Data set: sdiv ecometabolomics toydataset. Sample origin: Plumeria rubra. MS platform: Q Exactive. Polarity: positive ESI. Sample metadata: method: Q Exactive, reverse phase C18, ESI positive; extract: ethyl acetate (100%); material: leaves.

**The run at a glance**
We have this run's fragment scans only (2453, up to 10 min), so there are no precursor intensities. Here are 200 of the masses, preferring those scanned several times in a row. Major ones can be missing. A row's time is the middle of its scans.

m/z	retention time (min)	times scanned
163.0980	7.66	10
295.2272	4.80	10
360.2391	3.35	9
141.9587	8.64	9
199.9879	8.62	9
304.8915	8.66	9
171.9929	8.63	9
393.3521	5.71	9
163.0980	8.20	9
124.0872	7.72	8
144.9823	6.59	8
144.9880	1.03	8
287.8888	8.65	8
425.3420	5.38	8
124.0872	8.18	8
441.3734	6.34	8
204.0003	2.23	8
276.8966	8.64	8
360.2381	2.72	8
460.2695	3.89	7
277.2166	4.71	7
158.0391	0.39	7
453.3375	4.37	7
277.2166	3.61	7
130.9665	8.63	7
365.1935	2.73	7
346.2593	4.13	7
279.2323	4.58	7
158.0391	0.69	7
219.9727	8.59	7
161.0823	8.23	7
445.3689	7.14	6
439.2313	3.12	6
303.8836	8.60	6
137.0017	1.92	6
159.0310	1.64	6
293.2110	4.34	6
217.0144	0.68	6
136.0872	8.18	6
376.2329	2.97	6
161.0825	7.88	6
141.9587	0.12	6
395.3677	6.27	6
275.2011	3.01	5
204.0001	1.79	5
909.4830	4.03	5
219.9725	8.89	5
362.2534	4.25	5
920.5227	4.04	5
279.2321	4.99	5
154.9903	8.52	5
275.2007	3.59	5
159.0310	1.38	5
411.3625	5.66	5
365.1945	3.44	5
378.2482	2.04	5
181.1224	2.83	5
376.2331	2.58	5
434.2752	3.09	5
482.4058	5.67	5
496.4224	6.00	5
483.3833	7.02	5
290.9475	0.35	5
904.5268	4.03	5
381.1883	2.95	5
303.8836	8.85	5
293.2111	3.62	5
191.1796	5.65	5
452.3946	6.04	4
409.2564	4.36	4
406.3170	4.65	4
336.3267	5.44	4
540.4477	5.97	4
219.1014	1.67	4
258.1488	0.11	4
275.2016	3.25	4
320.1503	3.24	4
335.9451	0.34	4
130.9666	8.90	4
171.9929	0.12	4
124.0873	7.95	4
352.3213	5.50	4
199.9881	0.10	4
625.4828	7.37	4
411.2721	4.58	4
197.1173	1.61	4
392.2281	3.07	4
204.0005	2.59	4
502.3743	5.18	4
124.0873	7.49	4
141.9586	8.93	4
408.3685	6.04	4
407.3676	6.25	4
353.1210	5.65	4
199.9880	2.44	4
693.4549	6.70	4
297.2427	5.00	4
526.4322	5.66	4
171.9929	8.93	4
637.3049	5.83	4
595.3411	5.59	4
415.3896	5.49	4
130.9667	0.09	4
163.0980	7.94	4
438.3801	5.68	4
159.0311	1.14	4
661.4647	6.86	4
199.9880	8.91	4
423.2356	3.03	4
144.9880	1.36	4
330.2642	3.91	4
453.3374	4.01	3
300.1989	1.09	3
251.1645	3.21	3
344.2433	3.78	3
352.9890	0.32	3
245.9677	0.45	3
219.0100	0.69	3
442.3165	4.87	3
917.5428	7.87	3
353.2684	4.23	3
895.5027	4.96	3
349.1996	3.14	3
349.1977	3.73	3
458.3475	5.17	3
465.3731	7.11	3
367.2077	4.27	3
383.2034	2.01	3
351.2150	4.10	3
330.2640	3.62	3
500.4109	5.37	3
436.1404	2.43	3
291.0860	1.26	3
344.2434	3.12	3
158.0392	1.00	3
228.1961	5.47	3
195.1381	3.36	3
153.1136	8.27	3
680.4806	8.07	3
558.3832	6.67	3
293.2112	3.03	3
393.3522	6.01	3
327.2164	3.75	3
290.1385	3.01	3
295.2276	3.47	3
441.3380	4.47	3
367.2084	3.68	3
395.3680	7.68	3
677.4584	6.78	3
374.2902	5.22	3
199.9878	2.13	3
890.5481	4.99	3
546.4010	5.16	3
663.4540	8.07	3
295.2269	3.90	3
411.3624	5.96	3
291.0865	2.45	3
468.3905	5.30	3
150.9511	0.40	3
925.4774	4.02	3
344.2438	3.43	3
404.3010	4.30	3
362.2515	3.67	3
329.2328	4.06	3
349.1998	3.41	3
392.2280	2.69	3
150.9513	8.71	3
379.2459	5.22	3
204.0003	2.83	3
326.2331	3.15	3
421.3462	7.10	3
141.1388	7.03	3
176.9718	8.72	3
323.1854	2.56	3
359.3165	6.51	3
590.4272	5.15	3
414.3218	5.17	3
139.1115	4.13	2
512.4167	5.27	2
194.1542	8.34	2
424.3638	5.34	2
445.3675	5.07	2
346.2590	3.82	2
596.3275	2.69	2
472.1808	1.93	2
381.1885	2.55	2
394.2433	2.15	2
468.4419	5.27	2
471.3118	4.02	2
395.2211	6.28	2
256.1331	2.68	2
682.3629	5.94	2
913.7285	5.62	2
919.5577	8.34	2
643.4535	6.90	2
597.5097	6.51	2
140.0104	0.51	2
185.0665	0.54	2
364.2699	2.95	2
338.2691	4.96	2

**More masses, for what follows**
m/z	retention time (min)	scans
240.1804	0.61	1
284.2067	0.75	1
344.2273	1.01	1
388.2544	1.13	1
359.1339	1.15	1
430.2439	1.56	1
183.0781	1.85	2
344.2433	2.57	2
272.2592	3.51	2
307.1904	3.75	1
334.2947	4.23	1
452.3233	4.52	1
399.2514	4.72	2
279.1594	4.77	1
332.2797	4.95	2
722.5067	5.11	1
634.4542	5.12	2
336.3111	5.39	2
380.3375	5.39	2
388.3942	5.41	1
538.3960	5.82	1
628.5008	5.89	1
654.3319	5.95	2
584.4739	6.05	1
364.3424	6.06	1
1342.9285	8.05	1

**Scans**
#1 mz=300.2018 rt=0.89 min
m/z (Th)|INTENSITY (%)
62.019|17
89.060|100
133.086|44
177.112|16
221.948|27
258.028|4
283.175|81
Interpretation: [M+NH4]+ of C12H26O7: Hexaethylene glycol, OCCOCCOCCOCCOCCOCCO. Class: Organooxygen compounds.
Structure candidates for C12H26O7 [M+NH4]+, most likely first:
0.91 Hexaethylene glycol, OCCOCCOCCOCCOCCOCCO
0.09 not listed
Assigned peaks:
283.175: C12H27O7+ (NH3 lost)
133.086: C6H13O3+ (*CCOCCOCCO)
89.060: C4H9O2+ (*CCOCCO)

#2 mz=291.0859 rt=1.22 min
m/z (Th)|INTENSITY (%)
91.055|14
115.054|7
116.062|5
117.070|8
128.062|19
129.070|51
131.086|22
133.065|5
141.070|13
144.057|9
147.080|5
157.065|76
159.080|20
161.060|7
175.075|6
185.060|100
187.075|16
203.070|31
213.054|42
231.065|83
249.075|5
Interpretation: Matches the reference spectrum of Plumericin. Formula C15H14O6, ion [M+H]+, structure O(C)C(=O)C1=COC2OC3C(=CC)C(=O)OC34C=CC1C24. Class: Lipids and lipid-like molecules / Prenol lipids.
Assigned peaks:
249.075: C13H13O5+ (C2H2O lost)
231.065: C13H11O4+ (*C1=COC2OC3C(=CC)C(=O)OC34C=CC1C24)
213.054: C13H9O3+ (C2H6O3 lost)
203.070: C12H11O3+ (C3H4O3 lost)
187.075: C12H11O2+
185.060: C12H9O2+
175.075: C11H11O2+
161.060: C10H9O2+
159.080: C11H11O+
157.065: C11H9O+
147.080: C10H11O+
141.070: C11H9+
133.065: C9H9O+
131.086: C10H11+
129.070: C10H9+
128.062: C10H8+•
117.070: C9H9+
115.054: C9H7+
91.055: C7H7+

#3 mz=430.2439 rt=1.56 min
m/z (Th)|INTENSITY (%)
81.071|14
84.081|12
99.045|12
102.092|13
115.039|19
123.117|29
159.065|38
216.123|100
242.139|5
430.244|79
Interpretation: Likely COC(=O)CCC(=O)OCCN1C(C)(C)CC(OC(=O)CCC(=O)OC)CC1(C)C (C21H35NO8, [M+H]+). Class: Carboxylic acids and derivatives.
Structure candidates for C21H35NO8 [M+H]+, most likely first:
0.77 COC(=O)CCC(=O)OCCN1C(C)(C)CC(OC(=O)CCC(=O)OC)CC1(C)C
0.23 not listed
Assigned peaks:
430.244: C21H36NO8+ (precursor)
242.139: C12H20NO4+
216.123: C10H18NO4+
159.065: C7H11O4+ (*CCOC(=O)CCC(=O)OC)
123.117: C9H15+
115.039: C5H7O3+ (*C(=O)CCC(=O)OC)
102.092: C5H12NO+
99.045: C5H7O2+
84.081: C5H10N+ tetrahydropyridinium (piperidine type)
81.071: C6H9+

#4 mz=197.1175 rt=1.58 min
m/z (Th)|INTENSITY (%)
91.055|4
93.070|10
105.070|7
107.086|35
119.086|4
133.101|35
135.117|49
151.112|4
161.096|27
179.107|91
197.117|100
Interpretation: Putatively Loliolide (C11H16O3, [M+H]+): CC1(C)CC(O)CC2(C)OC(=O)C=C12. Belongs to Benzofurans.
Assigned peaks:
197.117: C11H17O3+ (precursor)
179.107: C11H15O2+ (H2O lost)
161.096: C11H13O+ (2 H2O lost)
151.112: C10H15O+ (CH2O2 lost)
135.117: C10H15+ (CH2O3 lost)
133.101: C10H13+ (CH2O2 + H2O lost)
119.086: C9H11+ (C2H6O3 lost)
107.086: C8H11+ (C3H6O3 lost)
105.070: C8H9+ (C3H8O3 lost)
93.070: C7H9+
91.055: C7H7+

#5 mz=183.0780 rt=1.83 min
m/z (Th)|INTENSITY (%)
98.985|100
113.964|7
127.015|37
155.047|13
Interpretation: [M+H]+ of C6H15O4P: Triethyl phosphate, CCOP(=O)(OCC)OCC. Class: Organic phosphoric acids and derivatives.
Structure candidates for C6H15O4P [M+H]+, most likely first:
0.98 Triethyl phosphate, CCOP(=O)(OCC)OCC
0.02 not listed
Assigned peaks:
155.047: C4H12O4P+ (C2H4 lost)
127.015: C2H8O4P+ (C4H8 lost)
98.985: H4O4P+ (C6H12 lost)

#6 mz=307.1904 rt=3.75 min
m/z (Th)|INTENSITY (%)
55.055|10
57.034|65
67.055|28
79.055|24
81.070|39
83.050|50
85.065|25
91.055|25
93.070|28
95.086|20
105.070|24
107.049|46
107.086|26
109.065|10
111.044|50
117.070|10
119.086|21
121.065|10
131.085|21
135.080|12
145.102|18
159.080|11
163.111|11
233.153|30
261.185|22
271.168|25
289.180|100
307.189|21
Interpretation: Tentatively the lipid FA 18:5;O2 (C18H26O4, [M+H]+).
Assigned peaks:
307.189: C18H27O4+ (precursor)
289.180: C18H25O3+ (H2O lost)
261.185: C17H25O2+ (CH2O2 lost)
233.153: C15H21O2+ (C3H6O2 lost)
159.080: C11H11O+
145.102: C11H13+
135.080: C9H11O+
131.085: C10H11+
121.065: C8H9O+
119.086: C9H11+
117.070: C9H9+
111.044: C6H7O2+
109.065: C7H9O+
107.086: C8H11+
107.049: C7H7O+
105.070: C8H9+
95.086: C7H11+
93.070: C7H9+
91.055: C7H7+
85.065: C5H9O+
83.050: C5H7O+
81.070: C6H9+
79.055: C6H7+
67.055: C5H7+
57.034: C3H5O+
55.055: C4H7+

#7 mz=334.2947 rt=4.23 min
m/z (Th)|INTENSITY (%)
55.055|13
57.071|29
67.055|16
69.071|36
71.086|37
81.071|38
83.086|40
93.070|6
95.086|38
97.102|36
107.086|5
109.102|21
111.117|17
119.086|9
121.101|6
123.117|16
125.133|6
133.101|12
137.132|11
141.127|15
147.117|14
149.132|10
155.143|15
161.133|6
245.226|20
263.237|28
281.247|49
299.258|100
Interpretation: Level 3: C18H36O4 | [M+NH4]+ | 9,10-Dihydroxystearic acid or isomer | CCCCCCCCC(O)C(O)CCCCCCCC(=O)O In shorthand, FA 18:0;O2. Branching and double-bond position are not determined by this spectrum. Compound class: Lipids and lipid-like molecules / Fatty Acyls.
Assigned peaks:
299.258: C18H35O3+ (H2O + NH3 lost)
281.247: C18H33O2+ (2 H2O + NH3 lost)
263.237: C18H31O+
245.226: C18H29+
109.102: C8H13+
97.102: C7H13+
95.086: C7H11+
83.086: C6H11+
81.071: C6H9+
71.086: C5H11+
69.071: C5H9+
67.055: C5H7+
57.071: C4H9+
55.055: C4H7+

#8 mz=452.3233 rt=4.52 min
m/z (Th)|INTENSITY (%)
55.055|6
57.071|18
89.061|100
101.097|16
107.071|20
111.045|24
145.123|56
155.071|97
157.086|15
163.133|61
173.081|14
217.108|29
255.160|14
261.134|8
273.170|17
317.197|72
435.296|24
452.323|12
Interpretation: Likely Bis[2-(2-butoxyethoxy)ethyl] hexandioate, CCCCOCCOCCOC(=O)CCCCC(=O)OCCOCCOCCCC (C22H42O8, [M+NH4]+).
Structure candidates for C22H42O8 [M+NH4]+, most likely first:
0.71 Bis[2-(2-butoxyethoxy)ethyl] hexandioate, CCCCOCCOCCOC(=O)CCCCC(=O)OCCOCCOCCCC
0.03 bis[2-(2-butoxyethoxy)ethyl] 2-propylpropanedioate, CCCCOCCOCCOC(=O)C(CCC)C(=O)OCCOCCOCCCC
0.26 not listed
Assigned peaks:
452.323: C22H46NO8+ (precursor)
435.296: C22H43O8+ (NH3 lost)
217.108: C10H17O5+
173.081: C8H13O4+
163.133: C8H19O3+ (*OCCOCCOCCCC)
157.086: C8H13O3+
155.071: C8H11O3+
145.123: C8H17O2+ (*CCOCCOCCCC)
111.045: C6H7O2+
107.071: C4H11O3+
101.097: C6H13O+ (*CCOCCCC)
89.061: C4H9O2+
57.071: C4H9+ (*CCCC)
55.055: C4H7+

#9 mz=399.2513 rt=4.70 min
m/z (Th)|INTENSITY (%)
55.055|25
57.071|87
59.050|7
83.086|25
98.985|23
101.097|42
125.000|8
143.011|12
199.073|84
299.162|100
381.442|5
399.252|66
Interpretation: Tri(butoxyethyl)phosphate, C18H39O7P, [M+H]+, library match (level 2). SMILES CCCCOCCOP(=O)(OCCOCCCC)OCCOCCCC.
Assigned peaks:
399.252: C18H40O7P+ (precursor)
299.162: C12H28O6P+
199.073: C6H16O5P+
143.011: C2H8O5P+
125.000: C2H6O4P+
101.097: C6H13O+
98.985: H4O4P+
83.086: C6H11+
59.050: C3H7O+
57.071: C4H9+
55.055: C4H7+

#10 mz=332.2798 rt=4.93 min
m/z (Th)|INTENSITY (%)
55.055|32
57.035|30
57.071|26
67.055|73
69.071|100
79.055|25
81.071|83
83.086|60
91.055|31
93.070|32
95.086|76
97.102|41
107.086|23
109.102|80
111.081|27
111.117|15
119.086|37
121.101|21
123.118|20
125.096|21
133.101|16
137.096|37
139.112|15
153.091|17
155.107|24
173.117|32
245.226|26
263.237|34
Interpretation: Tentatively the lipid FA 18:1;O2 (C18H34O4, [M+NH4]+).
Assigned peaks:
173.117: C9H17O3+
155.107: C9H15O2+
153.091: C9H13O2+
139.112: C9H15O+
137.096: C9H13O+
133.101: C10H13+
125.096: C8H13O+
123.118: C9H15+
121.101: C9H13+
119.086: C9H11+
111.117: C8H15+
111.081: C7H11O+
109.102: C8H13+
107.086: C8H11+
97.102: C7H13+
95.086: C7H11+
93.070: C7H9+
91.055: C7H7+
83.086: C6H11+
81.071: C6H9+
79.055: C6H7+
69.071: C5H9+
67.055: C5H7+
57.071: C4H9+
57.035: C3H5O+
55.055: C4H7+

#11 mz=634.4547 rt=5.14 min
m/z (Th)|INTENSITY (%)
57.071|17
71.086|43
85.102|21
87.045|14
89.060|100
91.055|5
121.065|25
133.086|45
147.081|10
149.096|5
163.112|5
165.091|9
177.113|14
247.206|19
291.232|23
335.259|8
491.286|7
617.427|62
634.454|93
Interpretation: C33H60O10, seen as [M+NH4]+. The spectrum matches Nonoxynol-9, CCCCCCCCCc1ccc(OCCOCCOCCOCCOCCOCCOCCOCCOCCO)cc1 (MSI level 2).
Assigned peaks:
634.454: C33H64NO10+ (precursor)
617.427: C33H61O10+ (NH3 lost)
491.286: C24H43O10+ (*c1ccc(OCCOCCOCCOCCOCCOCCOCCOCCOCCO)cc1)
335.259: C21H35O3+ (*CCOCCOCCOc1ccc(CCCCCCCCC)cc1)
291.232: C19H31O2+ (*CCOCCOc1ccc(CCCCCCCCC)cc1)
247.206: C17H27O+ (*CCOc1ccc(CCCCCCCCC)cc1)
177.113: C8H17O4+ (*CCOCCOCCOCCO)
165.091: C10H13O2+
163.112: C11H15O+
149.096: C10H13O+
147.081: C10H11O+
133.086: C6H13O3+ (*CCOCCOCCO)
121.065: C8H9O+
91.055: C7H7+ benzyl/tropylium
89.060: C4H9O2+ (*CCOCCO)
87.045: C4H7O2+
85.102: C6H13+ (*CCCCCC)
71.086: C5H11+ (*CCCCC)
57.071: C4H9+ (*CCCC)

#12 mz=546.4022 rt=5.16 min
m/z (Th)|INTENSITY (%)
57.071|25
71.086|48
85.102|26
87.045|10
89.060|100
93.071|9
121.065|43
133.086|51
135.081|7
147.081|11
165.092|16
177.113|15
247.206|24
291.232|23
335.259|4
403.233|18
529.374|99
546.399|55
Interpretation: [M+NH4]+ of C29H52O8; best candidate, uncertain: CCCCCCCCCc1ccc(OCCOCCOCCOCCOCCOCCOCCO)cc1. Class: Phenol ethers.
Structure candidates for C29H52O8 [M+NH4]+, most likely first:
0.56 CCCCCCCCCc1ccc(OCCOCCOCCOCCOCCOCCOCCO)cc1
0.09 CCCCCCC(C)(C)c1ccc(OCCOCCOCCOCCOCCOCCOCCO)cc1
0.04 CCC(C)CCC(CC)c1ccc(OCCOCCOCCOCCOCCOCCOCCO)cc1
0.31 not listed
Assigned peaks:
546.399: C29H56NO8+ (precursor)
529.374: C29H53O8+ (NH3 lost)
403.233: C20H35O8+
291.232: C19H31O2+
247.206: C17H27O+
165.092: C10H13O2+
147.081: C10H11O+
135.081: C9H11O+
121.065: C8H9O+
93.071: C7H9+
87.045: C4H7O2+
85.102: C6H13+
71.086: C5H11+
57.071: C4H9+

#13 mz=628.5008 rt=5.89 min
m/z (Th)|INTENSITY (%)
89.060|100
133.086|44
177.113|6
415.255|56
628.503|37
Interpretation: [M+NH4]+ of C32H66O10; a weak lead is CCCCCCCCCCCCCCOCCOCCOCCOCCOCCOCCOCCOCCOCCO or something close to it. Class: Organooxygen compounds.
Assigned peaks:
628.503: C32H70NO10+ (precursor)
415.255: C18H39O10+
177.113: C8H17O4+
133.086: C6H13O3+
89.060: C4H9O2+

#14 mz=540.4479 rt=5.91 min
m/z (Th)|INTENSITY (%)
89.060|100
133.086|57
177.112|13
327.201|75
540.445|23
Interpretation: [M+NH4]+ of C28H58O8; a weak lead is CCCCCCCCCCCCCCOCCOCCOCCOCCOCCOCCOCCO or something close to it.
Assigned peaks:
540.445: C28H62NO8+ (precursor)
327.201: C14H31O8+

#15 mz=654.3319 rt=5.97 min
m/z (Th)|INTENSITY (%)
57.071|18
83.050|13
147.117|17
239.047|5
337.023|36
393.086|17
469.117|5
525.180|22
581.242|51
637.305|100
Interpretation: [M+NH4]+ of C33H50O8P2; best candidate, uncertain: CC(C)(C)c1ccc(OP2(=O)OCC3(CO2)COP(=O)(Oc2ccc(C(C)(C)C)cc2C(C)(C)C)OC3)c(C(C)(C)C)c1. Class: Organic phosphoric acids and derivatives.
Structure candidates for C33H50O8P2 [M+NH4]+, most likely first:
0.65 CC(C)(C)c1ccc(OP2(=O)OCC3(CO2)COP(=O)(Oc2ccc(C(C)(C)C)cc2C(C)(C)C)OC3)c(C(C)(C)C)c1
0.35 not listed
Assigned peaks:
637.305: C33H51O8P2+ (NH3 lost)
581.242: C29H43O8P2+ (C4H11N lost)
525.180: C25H35O8P2+
469.117: C21H27O8P2+
393.086: C15H23O8P2+
337.023: C11H15O8P2+
239.047: C11H12O4P+
147.117: C11H15+
83.050: C5H7O+
57.071: C4H9+

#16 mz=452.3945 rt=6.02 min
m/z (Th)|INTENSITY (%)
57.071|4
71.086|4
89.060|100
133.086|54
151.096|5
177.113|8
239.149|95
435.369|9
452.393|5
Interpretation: Likely CCCCCCCCCCCCCCOCCOCCOCCOCCOCCO or a close isomer (C24H50O6, [M+NH4]+). Class: Organooxygen compounds.
Assigned peaks:
452.393: C24H54NO6+ (precursor)
435.369: C24H51O6+ (NH3 lost)
239.149: C10H23O6+
151.096: C6H15O4+
71.086: C5H11+
57.071: C4H9+

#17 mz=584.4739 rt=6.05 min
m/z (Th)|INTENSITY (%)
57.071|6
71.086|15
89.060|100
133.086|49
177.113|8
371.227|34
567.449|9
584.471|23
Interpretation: Likely CCCCCCCCCCCCCCOCCOCCOCCOCCOCCOCCOCCOCCO or a close isomer (C30H62O9, [M+NH4]+). Class: Organooxygen compounds.
Assigned peaks:
584.471: C30H66NO9+ (precursor)
567.449: C30H63O9+ (NH3 lost)
371.227: C16H35O9+
177.113: C8H17O4+
133.086: C6H13O3+
89.060: C4H9O2+
71.086: C5H11+
57.071: C4H9+

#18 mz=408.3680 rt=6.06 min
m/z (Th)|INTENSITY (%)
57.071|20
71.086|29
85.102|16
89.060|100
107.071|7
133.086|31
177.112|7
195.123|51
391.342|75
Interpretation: [M+NH4]+ of C22H46O5; a weak lead is 2-[2-[2-(2-tetradecoxyethoxy)ethoxy]ethoxy]ethanol, CCCCCCCCCCCCCCOCCOCCOCCOCCO or something close to it. Class: Organooxygen compounds.
Assigned peaks:
391.342: C22H47O5+ (NH3 lost)
195.123: C8H19O5+
107.071: C4H11O3+
85.102: C6H13+
71.086: C5H11+
57.071: C4H9+

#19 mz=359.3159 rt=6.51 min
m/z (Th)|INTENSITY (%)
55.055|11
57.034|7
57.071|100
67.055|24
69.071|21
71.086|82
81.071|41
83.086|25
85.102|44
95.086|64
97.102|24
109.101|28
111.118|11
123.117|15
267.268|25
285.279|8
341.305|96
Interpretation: C21H42O4, seen as [M+H]+: MG 18:0.
Assigned peaks:
341.305: C21H41O3+ (H2O lost)
285.279: C18H37O2+ (C3H6O2 lost)
267.268: C18H35O+ (C3H8O3 lost)
123.117: C9H15+
111.118: C8H15+
109.101: C8H13+
97.102: C7H13+
95.086: C7H11+
85.102: C6H13+
83.086: C6H11+
81.071: C6H9+
71.086: C5H11+
69.071: C5H9+
67.055: C5H7+
57.071: C4H9+
57.034: C3H5O+
55.055: C4H7+

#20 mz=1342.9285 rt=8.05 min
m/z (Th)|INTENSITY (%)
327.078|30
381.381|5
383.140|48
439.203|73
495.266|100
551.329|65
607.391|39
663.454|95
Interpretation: [2M+NH4]+ of C42H63O4P; best candidate, uncertain: Tris(2,4-di-tert-butylphenyl)phosphate, CC(C)(C)c1ccc(OP(=O)(Oc2ccc(C(C)(C)C)cc2C(C)(C)C)Oc2ccc(C(C)(C)C)cc2C(C)(C)C)c(C(C)(C)C)c1. Class: Organic phosphoric acids and derivatives. This ion alone may not settle the call.

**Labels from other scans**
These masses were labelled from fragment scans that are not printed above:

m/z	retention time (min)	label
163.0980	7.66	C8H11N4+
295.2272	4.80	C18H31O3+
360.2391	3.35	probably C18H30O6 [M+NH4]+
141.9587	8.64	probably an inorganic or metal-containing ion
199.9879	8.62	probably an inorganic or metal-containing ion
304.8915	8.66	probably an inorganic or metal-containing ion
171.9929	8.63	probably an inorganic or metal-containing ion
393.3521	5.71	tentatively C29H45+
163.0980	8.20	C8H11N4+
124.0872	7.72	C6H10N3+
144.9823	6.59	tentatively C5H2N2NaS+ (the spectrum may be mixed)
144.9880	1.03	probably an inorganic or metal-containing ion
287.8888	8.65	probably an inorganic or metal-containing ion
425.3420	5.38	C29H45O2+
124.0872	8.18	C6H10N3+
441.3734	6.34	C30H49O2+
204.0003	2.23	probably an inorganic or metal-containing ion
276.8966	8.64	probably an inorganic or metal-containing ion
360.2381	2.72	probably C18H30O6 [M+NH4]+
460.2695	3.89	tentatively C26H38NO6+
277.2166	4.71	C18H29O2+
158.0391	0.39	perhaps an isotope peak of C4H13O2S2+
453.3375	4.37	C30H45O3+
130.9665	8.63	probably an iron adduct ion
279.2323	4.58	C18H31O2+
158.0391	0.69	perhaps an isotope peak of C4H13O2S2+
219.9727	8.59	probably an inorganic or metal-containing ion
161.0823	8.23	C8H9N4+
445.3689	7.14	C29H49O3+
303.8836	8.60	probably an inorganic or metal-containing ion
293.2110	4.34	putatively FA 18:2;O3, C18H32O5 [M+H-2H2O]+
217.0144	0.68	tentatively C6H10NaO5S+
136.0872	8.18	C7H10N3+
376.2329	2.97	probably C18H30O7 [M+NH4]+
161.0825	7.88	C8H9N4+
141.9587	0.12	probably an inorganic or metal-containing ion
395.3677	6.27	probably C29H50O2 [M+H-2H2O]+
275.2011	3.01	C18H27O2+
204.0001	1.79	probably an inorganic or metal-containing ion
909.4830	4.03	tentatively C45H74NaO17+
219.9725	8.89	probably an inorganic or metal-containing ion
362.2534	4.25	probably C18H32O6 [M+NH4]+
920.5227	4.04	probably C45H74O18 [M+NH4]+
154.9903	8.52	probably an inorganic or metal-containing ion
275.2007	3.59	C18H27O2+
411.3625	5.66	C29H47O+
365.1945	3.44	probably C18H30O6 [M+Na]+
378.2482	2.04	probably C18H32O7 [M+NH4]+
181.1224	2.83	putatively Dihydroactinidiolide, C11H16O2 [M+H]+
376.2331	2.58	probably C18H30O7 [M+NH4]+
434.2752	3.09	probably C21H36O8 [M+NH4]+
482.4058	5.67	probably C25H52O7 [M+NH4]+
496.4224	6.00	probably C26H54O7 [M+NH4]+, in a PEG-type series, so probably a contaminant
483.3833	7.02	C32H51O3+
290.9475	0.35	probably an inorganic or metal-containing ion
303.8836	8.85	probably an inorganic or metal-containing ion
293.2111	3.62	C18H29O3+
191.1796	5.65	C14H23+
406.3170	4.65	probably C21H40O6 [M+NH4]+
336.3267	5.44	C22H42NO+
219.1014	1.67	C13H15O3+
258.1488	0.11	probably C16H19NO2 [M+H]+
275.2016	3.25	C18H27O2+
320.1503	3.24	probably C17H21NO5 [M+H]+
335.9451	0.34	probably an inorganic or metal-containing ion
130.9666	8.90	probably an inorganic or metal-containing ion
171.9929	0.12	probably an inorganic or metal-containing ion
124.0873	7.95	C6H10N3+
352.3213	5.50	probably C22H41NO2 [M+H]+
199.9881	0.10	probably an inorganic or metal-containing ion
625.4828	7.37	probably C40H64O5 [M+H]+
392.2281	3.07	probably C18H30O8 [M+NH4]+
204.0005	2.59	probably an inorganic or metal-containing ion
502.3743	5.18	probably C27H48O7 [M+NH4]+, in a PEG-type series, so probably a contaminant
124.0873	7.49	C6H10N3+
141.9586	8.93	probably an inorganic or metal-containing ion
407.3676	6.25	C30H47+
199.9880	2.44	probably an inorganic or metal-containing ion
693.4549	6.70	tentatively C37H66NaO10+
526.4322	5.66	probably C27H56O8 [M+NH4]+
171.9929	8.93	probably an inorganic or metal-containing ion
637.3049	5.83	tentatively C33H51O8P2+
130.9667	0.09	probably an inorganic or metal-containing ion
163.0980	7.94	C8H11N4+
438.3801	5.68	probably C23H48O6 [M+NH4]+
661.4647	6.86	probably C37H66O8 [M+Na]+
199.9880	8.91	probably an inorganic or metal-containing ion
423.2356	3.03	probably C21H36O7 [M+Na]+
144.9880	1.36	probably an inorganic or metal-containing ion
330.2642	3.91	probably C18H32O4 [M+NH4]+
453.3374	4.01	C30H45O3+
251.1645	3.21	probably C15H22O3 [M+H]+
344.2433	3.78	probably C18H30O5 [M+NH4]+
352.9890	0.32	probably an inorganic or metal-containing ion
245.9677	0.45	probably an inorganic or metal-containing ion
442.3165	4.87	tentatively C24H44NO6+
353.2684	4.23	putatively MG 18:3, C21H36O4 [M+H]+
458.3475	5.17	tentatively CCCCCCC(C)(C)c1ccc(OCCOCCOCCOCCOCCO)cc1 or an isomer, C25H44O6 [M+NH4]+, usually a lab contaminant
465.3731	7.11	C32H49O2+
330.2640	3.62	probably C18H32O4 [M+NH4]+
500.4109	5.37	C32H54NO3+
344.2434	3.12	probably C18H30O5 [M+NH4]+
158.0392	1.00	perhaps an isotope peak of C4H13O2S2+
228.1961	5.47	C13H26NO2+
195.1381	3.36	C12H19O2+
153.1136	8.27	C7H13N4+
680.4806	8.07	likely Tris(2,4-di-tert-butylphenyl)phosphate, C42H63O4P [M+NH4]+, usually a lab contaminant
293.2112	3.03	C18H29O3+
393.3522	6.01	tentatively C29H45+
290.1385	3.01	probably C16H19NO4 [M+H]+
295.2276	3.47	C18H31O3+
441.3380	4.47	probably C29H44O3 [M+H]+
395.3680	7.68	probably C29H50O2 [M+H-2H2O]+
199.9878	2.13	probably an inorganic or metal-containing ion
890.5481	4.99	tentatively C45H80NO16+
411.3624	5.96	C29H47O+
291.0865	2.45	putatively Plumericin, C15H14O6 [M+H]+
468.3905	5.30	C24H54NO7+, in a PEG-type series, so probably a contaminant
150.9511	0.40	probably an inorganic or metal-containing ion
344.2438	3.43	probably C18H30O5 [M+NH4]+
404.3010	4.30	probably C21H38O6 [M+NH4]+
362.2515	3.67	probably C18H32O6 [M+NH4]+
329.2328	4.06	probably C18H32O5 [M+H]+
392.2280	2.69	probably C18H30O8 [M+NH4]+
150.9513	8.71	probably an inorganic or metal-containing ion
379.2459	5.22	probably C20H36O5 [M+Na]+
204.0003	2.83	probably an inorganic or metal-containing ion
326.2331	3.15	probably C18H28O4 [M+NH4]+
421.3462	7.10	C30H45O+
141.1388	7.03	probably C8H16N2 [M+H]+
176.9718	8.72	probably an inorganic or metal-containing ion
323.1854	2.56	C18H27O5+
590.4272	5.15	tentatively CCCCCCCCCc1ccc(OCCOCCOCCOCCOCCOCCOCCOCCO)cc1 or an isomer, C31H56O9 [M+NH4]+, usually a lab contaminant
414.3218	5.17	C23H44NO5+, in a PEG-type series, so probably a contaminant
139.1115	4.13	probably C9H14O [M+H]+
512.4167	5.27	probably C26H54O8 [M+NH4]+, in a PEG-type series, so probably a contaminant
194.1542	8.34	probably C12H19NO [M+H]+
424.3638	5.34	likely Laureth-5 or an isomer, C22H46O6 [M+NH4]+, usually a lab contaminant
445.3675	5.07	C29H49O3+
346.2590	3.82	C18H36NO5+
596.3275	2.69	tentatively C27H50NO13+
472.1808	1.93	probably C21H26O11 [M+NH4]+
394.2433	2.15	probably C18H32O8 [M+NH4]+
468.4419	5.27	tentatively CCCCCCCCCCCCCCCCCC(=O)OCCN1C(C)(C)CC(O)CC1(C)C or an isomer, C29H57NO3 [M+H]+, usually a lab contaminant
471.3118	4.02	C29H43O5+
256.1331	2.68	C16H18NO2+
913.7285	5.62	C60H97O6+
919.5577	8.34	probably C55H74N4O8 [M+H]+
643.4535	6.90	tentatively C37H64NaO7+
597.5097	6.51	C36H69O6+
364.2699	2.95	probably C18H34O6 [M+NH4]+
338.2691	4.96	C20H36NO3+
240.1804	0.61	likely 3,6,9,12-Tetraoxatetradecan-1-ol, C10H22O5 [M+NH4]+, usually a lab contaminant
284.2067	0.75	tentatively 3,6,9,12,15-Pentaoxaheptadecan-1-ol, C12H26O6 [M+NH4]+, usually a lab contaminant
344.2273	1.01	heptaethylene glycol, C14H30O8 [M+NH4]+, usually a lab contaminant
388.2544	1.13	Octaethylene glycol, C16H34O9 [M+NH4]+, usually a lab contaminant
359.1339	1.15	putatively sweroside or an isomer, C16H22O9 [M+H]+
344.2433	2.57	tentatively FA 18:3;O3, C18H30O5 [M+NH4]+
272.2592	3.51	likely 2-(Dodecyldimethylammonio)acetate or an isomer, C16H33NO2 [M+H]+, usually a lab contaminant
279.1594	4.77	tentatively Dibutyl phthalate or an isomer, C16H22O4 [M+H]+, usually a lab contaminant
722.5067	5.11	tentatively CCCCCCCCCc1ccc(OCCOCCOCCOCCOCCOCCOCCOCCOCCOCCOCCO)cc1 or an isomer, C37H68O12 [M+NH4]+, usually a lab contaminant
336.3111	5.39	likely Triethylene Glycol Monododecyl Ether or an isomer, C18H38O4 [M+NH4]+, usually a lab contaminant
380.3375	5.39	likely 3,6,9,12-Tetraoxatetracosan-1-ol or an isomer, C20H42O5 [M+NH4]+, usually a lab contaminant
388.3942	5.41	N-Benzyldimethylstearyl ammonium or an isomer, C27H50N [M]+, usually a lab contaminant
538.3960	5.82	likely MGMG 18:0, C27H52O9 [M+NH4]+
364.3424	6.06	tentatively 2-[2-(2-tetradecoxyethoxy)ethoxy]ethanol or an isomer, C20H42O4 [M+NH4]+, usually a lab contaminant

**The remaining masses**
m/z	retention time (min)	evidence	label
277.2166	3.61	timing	probably [M+H-2H2O]+ of the molecule that gives 330.2640 (C18H32O4)
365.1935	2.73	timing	probably [M+Na]+ of the molecule that gives 360.2381 (C18H30O6)
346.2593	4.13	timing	probably [M+NH4]+ of the molecule that gives 329.2328 (C18H32O5)
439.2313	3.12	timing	probably [M+Na]+ of the molecule that gives 434.2752 (C21H36O8)
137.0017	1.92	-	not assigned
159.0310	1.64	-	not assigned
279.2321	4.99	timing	probably [M+H-2H2O]+ of the molecule that gives 332.2797 (tentatively FA 18:1;O2)
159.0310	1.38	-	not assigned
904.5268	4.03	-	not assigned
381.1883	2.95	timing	probably [M+Na]+ of the molecule that gives 376.2329 (C18H30O7)
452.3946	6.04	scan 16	likely CCCCCCCCCCCCCCOCCOCCOCCOCCOCCO or an isomer, C24H50O6 [M+NH4]+, usually a lab contaminant
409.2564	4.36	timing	probably [M+Na]+ of the molecule that gives 404.3010 (C21H38O6)
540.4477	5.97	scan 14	tentatively CCCCCCCCCCCCCCOCCOCCOCCOCCOCCOCCOCCO or an isomer, C28H58O8 [M+NH4]+, usually a lab contaminant
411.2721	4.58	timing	probably [M+Na]+ of the molecule that gives 406.3170 (C21H40O6)
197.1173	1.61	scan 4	putatively Loliolide, C11H16O3 [M+H]+
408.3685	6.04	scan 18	tentatively 2-[2-[2-(2-tetradecoxyethoxy)ethoxy]ethoxy]ethanol or an isomer, C22H46O5 [M+NH4]+, usually a lab contaminant
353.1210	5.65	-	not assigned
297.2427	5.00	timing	probably [M+H-H2O]+ of the molecule that gives 332.2797 (tentatively FA 18:1;O2)
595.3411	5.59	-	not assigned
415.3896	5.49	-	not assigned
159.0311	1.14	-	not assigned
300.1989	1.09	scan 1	Hexaethylene glycol, C12H26O7 [M+NH4]+, usually a lab contaminant
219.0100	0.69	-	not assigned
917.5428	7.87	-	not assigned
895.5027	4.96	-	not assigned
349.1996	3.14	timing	probably [M+Na]+ of the molecule that gives 344.2434 (C18H30O5)
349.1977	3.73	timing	probably [M+Na]+ of the molecule that gives 344.2433 (C18H30O5)
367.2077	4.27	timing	probably [M+Na]+ of the molecule that gives 362.2534 (C18H32O6)
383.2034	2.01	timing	probably [M+Na]+ of the molecule that gives 378.2482 (C18H32O7)
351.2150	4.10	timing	probably [M+Na]+ of the molecule that gives 329.2328 (C18H32O5)
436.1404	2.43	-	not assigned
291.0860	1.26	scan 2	putatively Plumericin, C15H14O6 [M+H]+
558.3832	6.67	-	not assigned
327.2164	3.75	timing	probably [M+H]+ of the molecule that gives 344.2433 (C18H30O5)
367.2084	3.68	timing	probably [M+Na]+ of the molecule that gives 362.2515 (C18H32O6)
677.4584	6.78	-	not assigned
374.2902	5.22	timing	probably [M+NH4]+ of the molecule that gives 379.2459 (C20H36O5)
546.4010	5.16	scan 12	tentatively CCCCCCCCCc1ccc(OCCOCCOCCOCCOCCOCCOCCO)cc1, C29H52O8 [M+NH4]+, usually a lab contaminant
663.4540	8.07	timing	probably [M+H]+ of the molecule that gives 680.4806 (likely Tris(2,4-di-tert-butylphenyl)phosphate), usually a lab contaminant
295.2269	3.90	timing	probably [M+H-H2O]+ of the molecule that gives 330.2642 (C18H32O4)
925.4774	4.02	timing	probably [M+Na]+ of the molecule that gives 920.5227 (C45H74O18)
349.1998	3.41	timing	probably [M+Na]+ of the molecule that gives 344.2438 (C18H30O5)
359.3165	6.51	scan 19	putatively MG 18:0, C21H42O4 [M+H]+
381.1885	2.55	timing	probably [M+Na]+ of the molecule that gives 376.2331 (C18H30O7)
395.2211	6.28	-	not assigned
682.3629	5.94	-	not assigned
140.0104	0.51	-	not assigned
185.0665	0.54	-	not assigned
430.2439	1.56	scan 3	likely COC(=O)CCC(=O)OCCN1C(C)(C)CC(OC(=O)CCC(=O)OC)CC1(C)C, C21H35NO8 [M+H]+, usually a lab contaminant
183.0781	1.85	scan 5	Triethyl phosphate, C6H15O4P [M+H]+, usually a lab contaminant
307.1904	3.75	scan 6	tentatively FA 18:5;O2, C18H26O4 [M+H]+
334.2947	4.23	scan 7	tentatively 9,10-Dihydroxystearic acid or an isomer, C18H36O4 [M+NH4]+
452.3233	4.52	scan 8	likely Bis[2-(2-butoxyethoxy)ethyl] hexandioate, C22H42O8 [M+NH4]+, usually a lab contaminant
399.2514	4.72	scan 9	putatively Tri(butoxyethyl)phosphate, C18H39O7P [M+H]+, usually a lab contaminant
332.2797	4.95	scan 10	tentatively FA 18:1;O2, C18H34O4 [M+NH4]+
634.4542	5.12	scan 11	putatively Nonoxynol-9, C33H60O10 [M+NH4]+, usually a lab contaminant
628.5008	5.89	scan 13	tentatively CCCCCCCCCCCCCCOCCOCCOCCOCCOCCOCCOCCOCCOCCO or an isomer, C32H66O10 [M+NH4]+, usually a lab contaminant
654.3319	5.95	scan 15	tentatively CC(C)(C)c1ccc(OP2(=O)OCC3(CO2)COP(=O)(Oc2ccc(C(C)(C)C)cc2C(C)(C)C)OC3)c(C(C)(C)C)c1, C33H50O8P2 [M+NH4]+, usually a lab contaminant
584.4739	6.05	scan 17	likely CCCCCCCCCCCCCCOCCOCCOCCOCCOCCOCCOCCOCCO or an isomer, C30H62O9 [M+NH4]+, usually a lab contaminant
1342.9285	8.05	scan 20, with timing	probably [2M+NH4]+ of the molecule that gives 680.4806 (likely Tris(2,4-di-tert-butylphenyl)phosphate), usually a lab contaminant

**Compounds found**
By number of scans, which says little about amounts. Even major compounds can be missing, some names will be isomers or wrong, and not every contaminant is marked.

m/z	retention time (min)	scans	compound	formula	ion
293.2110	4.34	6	putatively FA 18:2;O3	C18H32O5	[M+H-2H2O]+
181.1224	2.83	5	putatively Dihydroactinidiolide	C11H16O2	[M+H]+
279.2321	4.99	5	tentatively FA 18:1;O2	C18H34O4	probably [M+H-2H2O]+
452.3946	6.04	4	likely CCCCCCCCCCCCCCOCCOCCOCCOCCOCCO or an isomer, usually a lab contaminant	C24H50O6	[M+NH4]+
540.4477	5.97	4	tentatively CCCCCCCCCCCCCCOCCOCCOCCOCCOCCOCCOCCO or an isomer, usually a lab contaminant	C28H58O8	[M+NH4]+
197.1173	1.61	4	putatively Loliolide	C11H16O3	[M+H]+
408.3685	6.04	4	tentatively 2-[2-[2-(2-tetradecoxyethoxy)ethoxy]ethoxy]ethanol or an isomer, usually a lab contaminant	C22H46O5	[M+NH4]+
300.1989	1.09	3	Hexaethylene glycol, usually a lab contaminant	C12H26O7	[M+NH4]+
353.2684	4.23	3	putatively MG 18:3	C21H36O4	[M+H]+
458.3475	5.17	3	tentatively CCCCCCC(C)(C)c1ccc(OCCOCCOCCOCCOCCO)cc1 or an isomer, usually a lab contaminant	C25H44O6	[M+NH4]+
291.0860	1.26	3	putatively Plumericin	C15H14O6	[M+H]+
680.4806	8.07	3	likely Tris(2,4-di-tert-butylphenyl)phosphate, usually a lab contaminant	C42H63O4P	[M+NH4]+
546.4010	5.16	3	tentatively CCCCCCCCCc1ccc(OCCOCCOCCOCCOCCOCCOCCO)cc1, usually a lab contaminant	C29H52O8	[M+NH4]+
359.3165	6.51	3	putatively MG 18:0	C21H42O4	[M+H]+
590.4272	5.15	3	tentatively CCCCCCCCCc1ccc(OCCOCCOCCOCCOCCOCCOCCOCCO)cc1 or an isomer, usually a lab contaminant	C31H56O9	[M+NH4]+
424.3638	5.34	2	likely Laureth-5 or an isomer, usually a lab contaminant	C22H46O6	[M+NH4]+
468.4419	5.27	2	tentatively CCCCCCCCCCCCCCCCCC(=O)OCCN1C(C)(C)CC(O)CC1(C)C or an isomer, usually a lab contaminant	C29H57NO3	[M+H]+
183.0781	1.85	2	Triethyl phosphate, usually a lab contaminant	C6H15O4P	[M+H]+
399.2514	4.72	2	putatively Tri(butoxyethyl)phosphate, usually a lab contaminant	C18H39O7P	[M+H]+
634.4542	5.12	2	putatively Nonoxynol-9, usually a lab contaminant	C33H60O10	[M+NH4]+
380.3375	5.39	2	likely 3,6,9,12-Tetraoxatetracosan-1-ol or an isomer, usually a lab contaminant	C20H42O5	[M+NH4]+
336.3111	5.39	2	likely Triethylene Glycol Monododecyl Ether or an isomer, usually a lab contaminant	C18H38O4	[M+NH4]+
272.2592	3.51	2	likely 2-(Dodecyldimethylammonio)acetate or an isomer, usually a lab contaminant	C16H33NO2	[M+H]+
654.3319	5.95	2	tentatively CC(C)(C)c1ccc(OP2(=O)OCC3(CO2)COP(=O)(Oc2ccc(C(C)(C)C)cc2C(C)(C)C)OC3)c(C(C)(C)C)c1, usually a lab contaminant	C33H50O8P2	[M+NH4]+
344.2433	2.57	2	tentatively FA 18:3;O3	C18H30O5	[M+NH4]+
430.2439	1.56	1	likely COC(=O)CCC(=O)OCCN1C(C)(C)CC(OC(=O)CCC(=O)OC)CC1(C)C, usually a lab contaminant	C21H35NO8	[M+H]+
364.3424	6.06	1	tentatively 2-[2-(2-tetradecoxyethoxy)ethoxy]ethanol or an isomer, usually a lab contaminant	C20H42O4	[M+NH4]+
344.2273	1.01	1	heptaethylene glycol, usually a lab contaminant	C14H30O8	[M+NH4]+
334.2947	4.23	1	tentatively 9,10-Dihydroxystearic acid or an isomer	C18H36O4	[M+NH4]+
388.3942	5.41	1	N-Benzyldimethylstearyl ammonium or an isomer, usually a lab contaminant	C27H50N	[M]+
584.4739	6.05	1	likely CCCCCCCCCCCCCCOCCOCCOCCOCCOCCOCCOCCOCCO or an isomer, usually a lab contaminant	C30H62O9	[M+NH4]+
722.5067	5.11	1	tentatively CCCCCCCCCc1ccc(OCCOCCOCCOCCOCCOCCOCCOCCOCCOCCOCCO)cc1 or an isomer, usually a lab contaminant	C37H68O12	[M+NH4]+
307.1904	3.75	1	tentatively FA 18:5;O2	C18H26O4	[M+H]+
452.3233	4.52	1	likely Bis[2-(2-butoxyethoxy)ethyl] hexandioate, usually a lab contaminant	C22H42O8	[M+NH4]+
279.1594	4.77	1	tentatively Dibutyl phthalate or an isomer, usually a lab contaminant	C16H22O4	[M+H]+
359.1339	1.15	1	putatively sweroside or an isomer	C16H22O9	[M+H]+
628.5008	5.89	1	tentatively CCCCCCCCCCCCCCOCCOCCOCCOCCOCCOCCOCCOCCOCCO or an isomer, usually a lab contaminant	C32H66O10	[M+NH4]+
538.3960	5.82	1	likely MGMG 18:0	C27H52O9	[M+NH4]+
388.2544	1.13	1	Octaethylene glycol, usually a lab contaminant	C16H34O9	[M+NH4]+
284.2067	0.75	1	tentatively 3,6,9,12,15-Pentaoxaheptadecan-1-ol, usually a lab contaminant	C12H26O6	[M+NH4]+
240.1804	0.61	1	likely 3,6,9,12-Tetraoxatetradecan-1-ol, usually a lab contaminant	C10H22O5	[M+NH4]+